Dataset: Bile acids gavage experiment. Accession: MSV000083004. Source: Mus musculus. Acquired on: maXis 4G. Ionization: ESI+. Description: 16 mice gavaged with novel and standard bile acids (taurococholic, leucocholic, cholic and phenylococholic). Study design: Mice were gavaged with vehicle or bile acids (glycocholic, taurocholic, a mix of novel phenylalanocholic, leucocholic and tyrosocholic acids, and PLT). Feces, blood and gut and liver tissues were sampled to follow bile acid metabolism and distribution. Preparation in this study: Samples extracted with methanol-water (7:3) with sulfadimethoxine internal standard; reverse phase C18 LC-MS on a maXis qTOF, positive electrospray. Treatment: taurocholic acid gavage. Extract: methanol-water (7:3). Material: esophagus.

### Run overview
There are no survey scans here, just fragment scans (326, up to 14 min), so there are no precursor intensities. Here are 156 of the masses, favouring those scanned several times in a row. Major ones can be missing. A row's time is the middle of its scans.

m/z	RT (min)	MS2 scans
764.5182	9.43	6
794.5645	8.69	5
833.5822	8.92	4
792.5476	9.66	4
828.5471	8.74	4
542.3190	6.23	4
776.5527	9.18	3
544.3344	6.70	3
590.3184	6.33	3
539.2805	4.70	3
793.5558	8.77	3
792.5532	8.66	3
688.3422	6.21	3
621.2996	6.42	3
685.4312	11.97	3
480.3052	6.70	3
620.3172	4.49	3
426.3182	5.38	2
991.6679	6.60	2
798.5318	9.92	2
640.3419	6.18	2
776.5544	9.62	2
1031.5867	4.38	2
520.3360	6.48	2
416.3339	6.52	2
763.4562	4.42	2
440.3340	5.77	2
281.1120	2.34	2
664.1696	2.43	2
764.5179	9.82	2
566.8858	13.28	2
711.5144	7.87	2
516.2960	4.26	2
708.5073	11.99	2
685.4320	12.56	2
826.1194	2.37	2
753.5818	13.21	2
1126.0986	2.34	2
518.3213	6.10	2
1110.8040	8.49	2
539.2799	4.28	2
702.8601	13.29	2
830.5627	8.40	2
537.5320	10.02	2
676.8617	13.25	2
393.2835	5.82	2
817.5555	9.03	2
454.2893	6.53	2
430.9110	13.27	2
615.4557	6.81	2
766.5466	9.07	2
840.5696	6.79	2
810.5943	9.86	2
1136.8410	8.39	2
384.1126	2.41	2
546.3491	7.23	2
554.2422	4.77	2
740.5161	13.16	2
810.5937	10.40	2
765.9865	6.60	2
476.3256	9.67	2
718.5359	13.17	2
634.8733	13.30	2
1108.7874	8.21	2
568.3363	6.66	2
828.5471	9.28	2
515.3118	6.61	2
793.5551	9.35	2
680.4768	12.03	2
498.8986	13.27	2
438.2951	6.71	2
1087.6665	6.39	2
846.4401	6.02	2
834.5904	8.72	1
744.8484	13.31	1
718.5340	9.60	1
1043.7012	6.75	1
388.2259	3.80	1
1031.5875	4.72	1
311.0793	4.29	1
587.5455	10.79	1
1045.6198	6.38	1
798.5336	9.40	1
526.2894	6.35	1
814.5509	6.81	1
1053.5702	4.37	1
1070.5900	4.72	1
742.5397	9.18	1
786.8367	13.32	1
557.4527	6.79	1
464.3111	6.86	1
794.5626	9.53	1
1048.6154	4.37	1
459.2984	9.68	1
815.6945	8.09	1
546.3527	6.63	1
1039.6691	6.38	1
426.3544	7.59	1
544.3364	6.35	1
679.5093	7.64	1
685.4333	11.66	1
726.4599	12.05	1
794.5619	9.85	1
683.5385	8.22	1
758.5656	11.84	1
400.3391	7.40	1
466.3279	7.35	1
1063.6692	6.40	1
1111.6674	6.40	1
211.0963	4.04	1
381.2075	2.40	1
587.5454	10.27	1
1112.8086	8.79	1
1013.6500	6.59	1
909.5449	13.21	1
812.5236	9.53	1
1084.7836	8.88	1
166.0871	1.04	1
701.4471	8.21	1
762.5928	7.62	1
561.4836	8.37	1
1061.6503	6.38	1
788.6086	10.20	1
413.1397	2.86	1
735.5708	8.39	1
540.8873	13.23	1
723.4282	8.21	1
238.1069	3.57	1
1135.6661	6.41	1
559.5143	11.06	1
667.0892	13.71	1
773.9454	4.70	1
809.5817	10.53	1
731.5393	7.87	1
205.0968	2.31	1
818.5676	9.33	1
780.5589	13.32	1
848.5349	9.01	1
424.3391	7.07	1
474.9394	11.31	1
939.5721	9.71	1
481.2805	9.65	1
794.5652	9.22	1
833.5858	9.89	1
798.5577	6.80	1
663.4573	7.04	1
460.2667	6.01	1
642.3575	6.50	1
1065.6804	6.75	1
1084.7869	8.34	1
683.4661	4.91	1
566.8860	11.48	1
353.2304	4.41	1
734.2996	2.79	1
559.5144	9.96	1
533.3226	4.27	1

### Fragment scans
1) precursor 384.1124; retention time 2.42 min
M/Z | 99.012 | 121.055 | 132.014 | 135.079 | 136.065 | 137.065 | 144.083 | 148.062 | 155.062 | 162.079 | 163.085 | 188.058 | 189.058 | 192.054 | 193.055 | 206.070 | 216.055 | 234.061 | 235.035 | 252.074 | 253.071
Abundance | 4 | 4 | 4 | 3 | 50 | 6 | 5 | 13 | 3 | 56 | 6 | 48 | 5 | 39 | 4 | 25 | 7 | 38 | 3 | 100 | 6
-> [M+H]+, C14H17N5O8, O=C(O)CC(Nc1ncnc2c1ncn2C1OC(CO)C(O)C1O)C(=O)O, S-N6-succinyladenosine [level 2].
Peak assignments:
- m/z 148.062 C6H6N5+
- m/z 162.079 C9H10N2O+•
- m/z 192.054 C9H8N2O3+•
- m/z 206.070 C10H10N2O3+•
- m/z 252.074 C9H10N5O4+ (piece *n1cnc2c(NC(CC(=O)O)C(=O)O)ncnc21)

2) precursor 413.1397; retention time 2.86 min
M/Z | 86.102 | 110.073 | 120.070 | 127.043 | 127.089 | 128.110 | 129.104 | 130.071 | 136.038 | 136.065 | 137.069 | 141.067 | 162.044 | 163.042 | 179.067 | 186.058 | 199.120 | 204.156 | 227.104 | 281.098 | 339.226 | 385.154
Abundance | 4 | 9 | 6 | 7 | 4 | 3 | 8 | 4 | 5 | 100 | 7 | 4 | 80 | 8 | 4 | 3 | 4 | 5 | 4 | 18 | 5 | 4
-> [M+H]+ of C15H20N6O8, probably N6-Threonylcarbamoyladenosine, CC(O)C(NC(=O)Nc1ncnc2c1ncn2C1OC(CO)C(O)C1O)C(=O)O. Much of the strong signal is not assigned to this ion.

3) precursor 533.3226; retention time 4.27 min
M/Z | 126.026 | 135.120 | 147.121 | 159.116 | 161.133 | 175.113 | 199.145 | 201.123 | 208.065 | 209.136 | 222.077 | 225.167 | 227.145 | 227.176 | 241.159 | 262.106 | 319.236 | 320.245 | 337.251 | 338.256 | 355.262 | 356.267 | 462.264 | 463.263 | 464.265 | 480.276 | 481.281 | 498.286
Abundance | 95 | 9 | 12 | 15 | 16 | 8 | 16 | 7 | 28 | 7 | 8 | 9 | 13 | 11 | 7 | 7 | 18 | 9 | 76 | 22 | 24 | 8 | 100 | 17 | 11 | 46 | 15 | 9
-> [M+NH4]+ of C26H45NO7S; best candidate, uncertain: taurohyocholic acid, CC(CCC(=O)NCCS(=O)(=O)O)C1CCC2C3C(O)C(O)C4CC(O)CCC4(C)C3CCC12C. (p = 0.66). Likely class: Steroids and steroid derivatives.
Possible structures for C26H45NO7S [M+NH4]+ (probability):
- taurohyocholic acid, CC(CCC(=O)NCCS(=O)(=O)O)C1CCC2C3C(O)C(O)C4CC(O)CCC4(C)C3CCC12C 66%
- CC(CCC(=O)NCCS(=O)(=O)O)C1CCC2C3(O)CCC4CC(O)CCC4(C)C3CC(O)C12C 5%
- something else 29%
Peak assignments:
- m/z 126.026 C5H6N2S+•
- m/z 147.121 C8H19S+
- m/z 159.116 C12H15+
- m/z 161.133 C12H17+
- m/z 175.113 C12H15O+
- m/z 199.145 C10H19N2O2+
- m/z 201.123 C9H17N2O3+
- m/z 208.065 C7H14NO4S+
- m/z 209.136 C13H21S+
- m/z 222.077 C11H12NO4+
- m/z 225.167 C14H25S+
- m/z 227.145 C16H19O+
- m/z 227.176 C12H23N2O2+
- m/z 241.159 C17H21O+
- m/z 262.106 C14H16NO4+
- m/z 320.245 C16H34NO5+
- m/z 463.263 C25H39N2O4S+
- m/z 464.265 C22H42NO7S+ loss of C4H7N
- m/z 480.276 C26H42NO5S+ loss of 2 H2O + NH3
- m/z 498.286 C26H44NO6S+ loss of H2O + NH3

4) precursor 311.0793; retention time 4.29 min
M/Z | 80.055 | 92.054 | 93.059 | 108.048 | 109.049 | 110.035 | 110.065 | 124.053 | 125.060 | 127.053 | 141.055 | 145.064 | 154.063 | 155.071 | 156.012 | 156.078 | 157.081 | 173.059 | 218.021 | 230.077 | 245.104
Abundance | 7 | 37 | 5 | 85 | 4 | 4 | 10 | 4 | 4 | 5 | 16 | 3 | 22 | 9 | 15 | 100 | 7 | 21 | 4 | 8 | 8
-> [M+H]+ of Sulfadimethoxine (C12H14N4O4S); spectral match. COc1cc(NS(=O)(=O)c2ccc(N)cc2)nc(OC)n1 Alternative with the same formula: Sulfadoxine (COc1ncnc(NS(=O)(=O)c2ccc(N)cc2)c1OC).
Peak assignments:
- m/z 92.054 C3H10NS+
- m/z 108.048 C3H10NOS+
- m/z 125.060 C7H9O2+
- m/z 141.055 C7H9O3+
- m/z 154.063 C8H10O3+•
- m/z 155.071 C8H11O3+
- m/z 156.012 C6H6NO2S+
- m/z 245.104 C12H13N4O2+ loss of H2O2S

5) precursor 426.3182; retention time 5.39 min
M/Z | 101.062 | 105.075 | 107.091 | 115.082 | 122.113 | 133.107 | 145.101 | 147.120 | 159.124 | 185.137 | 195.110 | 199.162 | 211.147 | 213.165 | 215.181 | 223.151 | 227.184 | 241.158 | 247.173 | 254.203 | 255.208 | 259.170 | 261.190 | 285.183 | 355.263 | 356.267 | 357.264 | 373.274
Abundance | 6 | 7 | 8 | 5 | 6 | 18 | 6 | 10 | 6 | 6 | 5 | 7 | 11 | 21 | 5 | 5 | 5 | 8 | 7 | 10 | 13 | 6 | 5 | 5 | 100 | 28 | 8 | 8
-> [M+NH4]+ of C24H40O5; probably cholic acid, CC(CCC(=O)O)C1CCC2C3C(O)CC4CC(O)CCC4(C)C3CC(O)C12C or a near isomer. (p = 0.89).
Possible structures for C24H40O5 [M+NH4]+ (probability):
- cholic acid, CC(CCC(=O)O)C1CCC2C3C(O)CC4CC(O)CCC4(C)C3CC(O)C12C 20%
- 1beta,3alpha,7alpha-Trihydroxy-5beta-cholan-24-oic Acid, CC(CCC(=O)O)C1CCC2C3C(O)CC4CC(O)CC(O)C4(C)C3CCC12C 6%
- avicholic acid, CC(CCC(=O)O)C1C(O)CC2C3C(O)CC4CC(O)CCC4(C)C3CCC21C 4%
- something else 70%
Peak assignments:
- m/z 145.101 C11H13+
- m/z 211.147 C16H19+
- m/z 213.165 C16H21+
- m/z 215.181 C16H23+
- m/z 355.263 C24H35O2+
- m/z 357.264 C20H37O5+ loss of C4H7N
- m/z 373.274 C24H37O3+ loss of 2 H2O + NH3

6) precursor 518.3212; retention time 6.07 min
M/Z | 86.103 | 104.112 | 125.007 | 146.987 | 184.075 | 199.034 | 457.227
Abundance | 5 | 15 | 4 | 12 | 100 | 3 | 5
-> Probably LPC 18:3, C26H48NO7P, as [M+H]+. (p = 0.72).
Peak assignments:
- m/z 184.075 C12H10NO+

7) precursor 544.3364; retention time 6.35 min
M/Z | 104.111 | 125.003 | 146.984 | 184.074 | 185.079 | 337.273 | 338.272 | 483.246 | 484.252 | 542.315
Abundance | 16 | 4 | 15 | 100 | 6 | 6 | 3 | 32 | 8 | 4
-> Probably LPC 20:4, C28H50NO7P, as [M+H]+. (p = 0.73).
Peak assignments:
- m/z 146.984 C4H4O4P+
- m/z 184.074 C5H15NO4P+
- m/z 337.273 C21H37O3+

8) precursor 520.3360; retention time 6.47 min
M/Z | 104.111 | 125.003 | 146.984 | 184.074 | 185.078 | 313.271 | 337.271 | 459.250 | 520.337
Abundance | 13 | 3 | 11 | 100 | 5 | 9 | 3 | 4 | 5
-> A weak lead: LPC 18:2, C26H50NO7P, [M+H]+. (p = 0.54).
Peak assignments:
- m/z 146.984 C4H4O4P+
- m/z 184.074 C5H15NO4P+
- m/z 520.337 C26H51NO7P+ precursor

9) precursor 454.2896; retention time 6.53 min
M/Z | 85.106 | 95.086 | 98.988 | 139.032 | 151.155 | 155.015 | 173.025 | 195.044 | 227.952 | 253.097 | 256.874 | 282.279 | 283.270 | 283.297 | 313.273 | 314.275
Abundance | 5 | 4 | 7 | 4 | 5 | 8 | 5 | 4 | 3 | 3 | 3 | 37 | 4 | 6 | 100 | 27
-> Level 3: LPE 16:0 | C21H44NO7P | [M+H]+. Branching and the place of the chain on the backbone are not determined.
Peak assignments:
- m/z 95.086 C7H11+
- m/z 282.279 C18H36NO+
- m/z 313.273 C19H37O3+

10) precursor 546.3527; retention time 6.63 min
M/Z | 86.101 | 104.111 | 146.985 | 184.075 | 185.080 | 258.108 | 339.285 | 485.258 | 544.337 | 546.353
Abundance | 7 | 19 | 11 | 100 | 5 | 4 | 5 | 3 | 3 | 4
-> Probably LPC 20:3, C28H52NO7P, as [M+H]+. (p = 0.71).
Peak assignments:
- m/z 146.985 C4H4O4P+
- m/z 546.353 C28H53NO7P+ precursor

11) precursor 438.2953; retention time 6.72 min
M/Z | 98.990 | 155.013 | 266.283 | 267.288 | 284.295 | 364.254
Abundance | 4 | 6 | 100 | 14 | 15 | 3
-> [M+H]+ of C21H44NO6P. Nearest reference: LPE O-16:1; the fit is partial. The chain is known only by its carbons and double bonds.
Peak assignments:
- m/z 266.283 C18H36N+
- m/z 284.295 C18H38NO+

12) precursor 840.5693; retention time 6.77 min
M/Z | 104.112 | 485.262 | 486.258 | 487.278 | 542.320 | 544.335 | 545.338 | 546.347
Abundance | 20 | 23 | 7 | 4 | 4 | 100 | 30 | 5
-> A weak lead: PC 36:2;O2, C44H84NO10P, [M+Na]+. Another ion of the same compound would help confirm this. (p = 0.64).
Peak assignments:
- m/z 486.258 C22H42NNaO7P+
- m/z 544.335 C26H52NNaO7P+

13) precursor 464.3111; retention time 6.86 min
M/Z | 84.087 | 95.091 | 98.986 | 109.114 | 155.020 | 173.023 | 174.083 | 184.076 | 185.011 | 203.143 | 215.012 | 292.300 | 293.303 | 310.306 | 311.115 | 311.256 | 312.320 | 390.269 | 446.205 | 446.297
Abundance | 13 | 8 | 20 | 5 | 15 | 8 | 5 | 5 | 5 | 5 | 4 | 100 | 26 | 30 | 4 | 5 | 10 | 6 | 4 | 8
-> Probably LPE O-18:2, C23H46NO6P, as [M+H]+. (p = 0.77).
Peak assignments:
- m/z 184.076 C12H10NO+
- m/z 203.143 C14H19O+
- m/z 292.300 C20H38N+

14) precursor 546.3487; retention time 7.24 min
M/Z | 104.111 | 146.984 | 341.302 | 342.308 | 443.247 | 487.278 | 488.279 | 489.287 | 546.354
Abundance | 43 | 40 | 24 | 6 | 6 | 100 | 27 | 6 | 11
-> Lipid LPC 18:0 (C26H54NO7P, [M+Na]+), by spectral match.
Peak assignments:
- m/z 146.984 C4H4O4P+
- m/z 487.278 C23H45NaO7P+ loss of C3H9N
- m/z 546.354 C26H54NNaO7P+ precursor

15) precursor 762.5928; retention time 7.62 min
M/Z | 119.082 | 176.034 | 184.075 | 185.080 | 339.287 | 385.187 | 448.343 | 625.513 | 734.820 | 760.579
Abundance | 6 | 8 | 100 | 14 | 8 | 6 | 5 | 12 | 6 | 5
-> PC 34:0, C42H84NO8P, [M+H]+; phosphatidylcholine by its class-specific fragments. Only the total of carbons and double bonds is known.
Peak assignments:
- m/z 176.034 C9H6NO3+
- m/z 625.513 C34H74O7P+

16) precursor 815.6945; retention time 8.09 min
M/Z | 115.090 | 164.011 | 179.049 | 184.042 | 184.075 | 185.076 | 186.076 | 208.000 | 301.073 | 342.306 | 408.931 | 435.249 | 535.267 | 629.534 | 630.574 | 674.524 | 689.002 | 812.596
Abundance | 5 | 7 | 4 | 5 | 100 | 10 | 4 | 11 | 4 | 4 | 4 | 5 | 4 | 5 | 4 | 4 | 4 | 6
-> sphingomyelin; SM 42:1;O2; C47H95N2O6P; [M+H]+.
Peak assignments:
- m/z 164.011 C4H7NO4P+
- m/z 208.000 C5H7NO6P+
- m/z 629.534 C36H74N2O4P+

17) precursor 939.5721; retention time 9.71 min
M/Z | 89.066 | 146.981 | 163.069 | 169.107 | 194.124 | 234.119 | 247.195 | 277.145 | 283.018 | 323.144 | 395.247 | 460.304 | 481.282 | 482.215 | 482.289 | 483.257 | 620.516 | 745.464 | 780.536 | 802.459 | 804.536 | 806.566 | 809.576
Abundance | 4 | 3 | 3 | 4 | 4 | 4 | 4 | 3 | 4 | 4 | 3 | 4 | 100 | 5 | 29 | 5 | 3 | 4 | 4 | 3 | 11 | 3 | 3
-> [2M+Na]+ of C28H43O3P; best candidate, uncertain: bis(2,4-ditert-butylphenyl) hydrogen phosphite, CC(C)(C)c1ccc(OP(O)Oc2ccc(C(C)(C)C)cc2C(C)(C)C)c(C(C)(C)C)c1. Another ion of the same compound would help confirm this. (p = 0.52)

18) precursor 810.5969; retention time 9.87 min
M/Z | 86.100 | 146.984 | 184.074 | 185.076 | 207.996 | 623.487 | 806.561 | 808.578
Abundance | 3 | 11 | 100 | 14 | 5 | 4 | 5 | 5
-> Probably PC 38:4, C46H84NO8P, as [M+H]+. (p = 0.89).
Peak assignments:
- m/z 146.984 C4H4O4P+
- m/z 184.074 C5H15NO4P+

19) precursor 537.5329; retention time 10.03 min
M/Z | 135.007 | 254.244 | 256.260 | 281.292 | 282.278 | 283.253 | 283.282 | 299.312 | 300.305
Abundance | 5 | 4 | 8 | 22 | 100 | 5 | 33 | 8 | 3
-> [M+H]+ of C34H68N2O2; probably N-[2-(hexadecanoylamino)ethyl]hexadecanamide, CCCCCCCCCCCCCCCC(=O)NCCNC(=O)CCCCCCCCCCCCCCC or a near isomer. (p = 0.70).
Peak assignments:
- m/z 282.278 C18H36NO+

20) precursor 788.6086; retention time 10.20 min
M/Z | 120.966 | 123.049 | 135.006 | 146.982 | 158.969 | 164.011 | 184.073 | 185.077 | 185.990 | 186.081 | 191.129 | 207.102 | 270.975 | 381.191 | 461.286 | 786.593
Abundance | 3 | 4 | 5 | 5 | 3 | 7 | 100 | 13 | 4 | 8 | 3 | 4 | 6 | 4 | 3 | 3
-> Probably PC 36:1, C44H86NO8P, as [M+H]+. (p = 0.76).
Peak assignments:
- m/z 164.011 C4H7NO4P+
- m/z 184.073 C5H15NO4P+
- m/z 207.102 C12H15O3+

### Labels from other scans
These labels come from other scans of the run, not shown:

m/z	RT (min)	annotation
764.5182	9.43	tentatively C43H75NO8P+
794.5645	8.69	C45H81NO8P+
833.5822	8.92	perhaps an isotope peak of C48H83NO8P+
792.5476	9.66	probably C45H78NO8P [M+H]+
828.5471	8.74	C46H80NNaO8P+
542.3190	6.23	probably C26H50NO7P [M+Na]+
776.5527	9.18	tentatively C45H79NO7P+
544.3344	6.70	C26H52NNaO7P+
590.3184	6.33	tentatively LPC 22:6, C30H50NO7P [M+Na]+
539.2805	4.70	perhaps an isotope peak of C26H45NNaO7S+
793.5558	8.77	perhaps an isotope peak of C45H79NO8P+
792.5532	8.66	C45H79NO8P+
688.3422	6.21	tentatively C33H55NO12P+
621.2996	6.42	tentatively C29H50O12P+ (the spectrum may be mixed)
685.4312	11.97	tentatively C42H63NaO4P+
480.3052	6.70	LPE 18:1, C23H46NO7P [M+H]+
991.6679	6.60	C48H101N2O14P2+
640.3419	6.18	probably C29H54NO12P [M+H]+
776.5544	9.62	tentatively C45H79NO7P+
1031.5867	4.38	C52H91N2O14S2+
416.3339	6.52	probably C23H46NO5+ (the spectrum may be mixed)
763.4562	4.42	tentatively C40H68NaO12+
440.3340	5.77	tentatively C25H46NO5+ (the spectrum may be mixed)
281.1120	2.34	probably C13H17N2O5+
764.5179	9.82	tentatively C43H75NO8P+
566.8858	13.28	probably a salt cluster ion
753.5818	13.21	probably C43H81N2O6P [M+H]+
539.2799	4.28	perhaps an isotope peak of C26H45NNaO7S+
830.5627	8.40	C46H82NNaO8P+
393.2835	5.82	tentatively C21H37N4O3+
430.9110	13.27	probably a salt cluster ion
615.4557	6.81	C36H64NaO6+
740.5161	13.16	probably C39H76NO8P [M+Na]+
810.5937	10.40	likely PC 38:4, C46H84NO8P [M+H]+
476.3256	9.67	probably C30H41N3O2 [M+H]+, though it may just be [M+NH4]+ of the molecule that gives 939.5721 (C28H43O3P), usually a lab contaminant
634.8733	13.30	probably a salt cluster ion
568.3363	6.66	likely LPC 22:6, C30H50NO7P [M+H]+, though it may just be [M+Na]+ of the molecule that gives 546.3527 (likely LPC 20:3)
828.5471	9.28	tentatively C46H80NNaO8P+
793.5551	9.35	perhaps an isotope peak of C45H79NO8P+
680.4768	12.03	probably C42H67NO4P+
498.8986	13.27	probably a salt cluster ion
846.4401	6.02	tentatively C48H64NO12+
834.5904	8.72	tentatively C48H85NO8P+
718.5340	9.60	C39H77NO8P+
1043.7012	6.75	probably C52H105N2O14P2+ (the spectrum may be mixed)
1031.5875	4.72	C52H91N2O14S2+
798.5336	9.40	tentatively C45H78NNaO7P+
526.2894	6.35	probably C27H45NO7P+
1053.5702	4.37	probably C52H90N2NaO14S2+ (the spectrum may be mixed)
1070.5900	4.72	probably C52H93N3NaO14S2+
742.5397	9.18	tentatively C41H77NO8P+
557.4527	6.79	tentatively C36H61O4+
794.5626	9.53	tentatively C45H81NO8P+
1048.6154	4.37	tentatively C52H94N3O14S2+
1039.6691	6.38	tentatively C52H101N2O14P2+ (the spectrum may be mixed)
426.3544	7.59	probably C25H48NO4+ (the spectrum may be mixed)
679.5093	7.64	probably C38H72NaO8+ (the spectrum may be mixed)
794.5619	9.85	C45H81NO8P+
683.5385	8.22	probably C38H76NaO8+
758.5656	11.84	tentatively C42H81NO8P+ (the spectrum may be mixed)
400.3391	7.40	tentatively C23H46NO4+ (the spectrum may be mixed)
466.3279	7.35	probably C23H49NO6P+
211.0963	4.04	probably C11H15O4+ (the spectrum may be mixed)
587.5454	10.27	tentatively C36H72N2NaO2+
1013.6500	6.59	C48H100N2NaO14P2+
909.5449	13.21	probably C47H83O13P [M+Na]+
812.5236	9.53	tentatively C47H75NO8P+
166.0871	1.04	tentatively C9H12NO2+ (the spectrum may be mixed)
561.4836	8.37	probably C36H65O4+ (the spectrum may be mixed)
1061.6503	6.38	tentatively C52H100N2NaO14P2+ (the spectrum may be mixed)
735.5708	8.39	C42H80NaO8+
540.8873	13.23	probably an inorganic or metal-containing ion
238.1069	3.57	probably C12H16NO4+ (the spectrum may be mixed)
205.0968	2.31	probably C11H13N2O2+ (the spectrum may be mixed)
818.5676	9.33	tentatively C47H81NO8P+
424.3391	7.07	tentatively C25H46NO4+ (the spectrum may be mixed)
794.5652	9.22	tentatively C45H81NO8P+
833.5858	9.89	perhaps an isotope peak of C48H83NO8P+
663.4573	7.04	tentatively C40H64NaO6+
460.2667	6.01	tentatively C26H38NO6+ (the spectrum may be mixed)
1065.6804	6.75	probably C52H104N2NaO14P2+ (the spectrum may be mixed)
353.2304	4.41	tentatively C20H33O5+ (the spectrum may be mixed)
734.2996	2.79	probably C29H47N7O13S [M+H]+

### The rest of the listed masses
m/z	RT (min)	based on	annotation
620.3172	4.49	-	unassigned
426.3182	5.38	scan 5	likely cholic acid or an isomer, C24H40O5 [M+NH4]+
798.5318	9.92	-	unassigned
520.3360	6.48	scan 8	tentatively LPC 18:2, C26H50NO7P [M+H]+
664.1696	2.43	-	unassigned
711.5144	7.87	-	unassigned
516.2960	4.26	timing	probably [M+H]+ of the molecule that gives 533.3226 (tentatively taurohyocholic acid)
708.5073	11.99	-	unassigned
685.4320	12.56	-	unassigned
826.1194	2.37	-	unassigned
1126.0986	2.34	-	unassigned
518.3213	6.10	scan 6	likely LPC 18:3, C26H48NO7P [M+H]+
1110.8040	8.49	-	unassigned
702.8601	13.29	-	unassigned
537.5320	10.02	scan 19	likely N-[2-(hexadecanoylamino)ethyl]hexadecanamide or an isomer, C34H68N2O2 [M+H]+, usually a lab contaminant
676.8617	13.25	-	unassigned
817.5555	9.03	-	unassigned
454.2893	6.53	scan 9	LPE 16:0, C21H44NO7P [M+H]+
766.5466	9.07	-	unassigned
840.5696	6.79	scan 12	tentatively PC 36:2;O2, C44H84NO10P [M+Na]+
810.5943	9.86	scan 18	likely PC 38:4, C46H84NO8P [M+H]+
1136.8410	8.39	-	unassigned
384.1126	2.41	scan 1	putatively S-N6-succinyladenosine, C14H17N5O8 [M+H]+
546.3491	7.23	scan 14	putatively LPC 18:0, C26H54NO7P [M+Na]+
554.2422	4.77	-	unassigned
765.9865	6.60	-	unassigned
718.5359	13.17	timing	probably [M+H]+ of the molecule that gives 740.5161 (C39H76NO8P)
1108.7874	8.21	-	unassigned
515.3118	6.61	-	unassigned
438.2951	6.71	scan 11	tentatively LPE O-16:1 or an isomer, C21H44NO6P [M+H]+
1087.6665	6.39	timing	probably [2M+H]+ of the molecule that gives 544.3364 (likely LPC 20:4)
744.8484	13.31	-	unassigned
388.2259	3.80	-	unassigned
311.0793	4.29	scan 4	putatively Sulfadimethoxine or an isomer, C12H14N4O4S [M+H]+, often an added standard
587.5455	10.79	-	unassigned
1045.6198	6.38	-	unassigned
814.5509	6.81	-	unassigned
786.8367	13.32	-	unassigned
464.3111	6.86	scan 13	likely LPE O-18:2, C23H46NO6P [M+H]+
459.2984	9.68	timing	probably [M+H]+ of the molecule that gives 939.5721 (C28H43O3P), usually a lab contaminant
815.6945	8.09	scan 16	SM 42:1;O2, C47H95N2O6P [M+H]+
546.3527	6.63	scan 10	likely LPC 20:3, C28H52NO7P [M+H]+
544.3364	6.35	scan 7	likely LPC 20:4, C28H50NO7P [M+H]+
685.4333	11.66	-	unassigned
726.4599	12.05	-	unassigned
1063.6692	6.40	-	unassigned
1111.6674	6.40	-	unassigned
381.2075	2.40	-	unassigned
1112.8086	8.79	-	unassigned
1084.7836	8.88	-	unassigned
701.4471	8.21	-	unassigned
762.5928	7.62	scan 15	PC 34:0, C42H84NO8P [M+H]+
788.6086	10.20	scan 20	likely PC 36:1, C44H86NO8P [M+H]+
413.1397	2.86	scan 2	likely N6-Threonylcarbamoyladenosine, C15H20N6O8 [M+H]+ (the spectrum may be mixed)
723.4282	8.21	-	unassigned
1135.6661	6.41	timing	probably [2M+H]+ of the molecule that gives 590.3184 (tentatively LPC 22:6)
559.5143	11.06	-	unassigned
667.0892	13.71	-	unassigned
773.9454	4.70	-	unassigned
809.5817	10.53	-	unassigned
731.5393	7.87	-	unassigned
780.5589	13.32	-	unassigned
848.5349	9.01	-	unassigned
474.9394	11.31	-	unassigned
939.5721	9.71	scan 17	tentatively bis(2,4-ditert-butylphenyl) hydrogen phosphite, C28H43O3P [2M+Na]+, usually a lab contaminant
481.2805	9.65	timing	probably [M+Na]+ of the molecule that gives 939.5721 (C28H43O3P), usually a lab contaminant
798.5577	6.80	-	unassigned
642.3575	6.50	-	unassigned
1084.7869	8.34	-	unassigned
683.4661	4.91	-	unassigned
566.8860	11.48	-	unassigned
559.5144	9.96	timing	probably [M+Na]+ of the molecule that gives 537.5320 (likely N-[2-(hexadecanoylamino)ethyl]hexadecanamide or an isomer), usually a lab contaminant
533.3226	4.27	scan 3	tentatively taurohyocholic acid, C26H45NO7S [M+NH4]+

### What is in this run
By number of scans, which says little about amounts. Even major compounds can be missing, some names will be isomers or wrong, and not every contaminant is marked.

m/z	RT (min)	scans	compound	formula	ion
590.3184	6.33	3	tentatively LPC 22:6	C30H50NO7P	[M+Na]+
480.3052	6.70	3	LPE 18:1	C23H46NO7P	[M+H]+
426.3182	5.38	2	likely cholic acid or an isomer	C24H40O5	[M+NH4]+
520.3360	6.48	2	tentatively LPC 18:2	C26H50NO7P	[M+H]+
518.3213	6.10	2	likely LPC 18:3	C26H48NO7P	[M+H]+
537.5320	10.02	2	likely N-[2-(hexadecanoylamino)ethyl]hexadecanamide or an isomer, usually a lab contaminant	C34H68N2O2	[M+H]+
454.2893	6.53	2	LPE 16:0	C21H44NO7P	[M+H]+
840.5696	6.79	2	tentatively PC 36:2;O2	C44H84NO10P	[M+Na]+
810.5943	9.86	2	likely PC 38:4	C46H84NO8P	[M+H]+
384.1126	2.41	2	putatively S-N6-succinyladenosine	C14H17N5O8	[M+H]+
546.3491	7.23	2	putatively LPC 18:0	C26H54NO7P	[M+Na]+
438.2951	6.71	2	tentatively LPE O-16:1 or an isomer	C21H44NO6P	[M+H]+
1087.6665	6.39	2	likely LPC 20:4	C28H50NO7P	probably [2M+H]+
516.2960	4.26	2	tentatively taurohyocholic acid	C26H45NO7S	probably [M+H]+
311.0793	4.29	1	putatively Sulfadimethoxine or an isomer, often an added standard	C12H14N4O4S	[M+H]+
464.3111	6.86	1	likely LPE O-18:2	C23H46NO6P	[M+H]+
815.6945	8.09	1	SM 42:1;O2	C47H95N2O6P	[M+H]+
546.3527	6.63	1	likely LPC 20:3	C28H52NO7P	[M+H]+
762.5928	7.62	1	PC 34:0	C42H84NO8P	[M+H]+
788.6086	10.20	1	likely PC 36:1	C44H86NO8P	[M+H]+
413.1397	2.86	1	likely N6-Threonylcarbamoyladenosine (the spectrum may be mixed)	C15H20N6O8	[M+H]+
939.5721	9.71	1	tentatively bis(2,4-ditert-butylphenyl) hydrogen phosphite, usually a lab contaminant	C28H43O3P	[2M+Na]+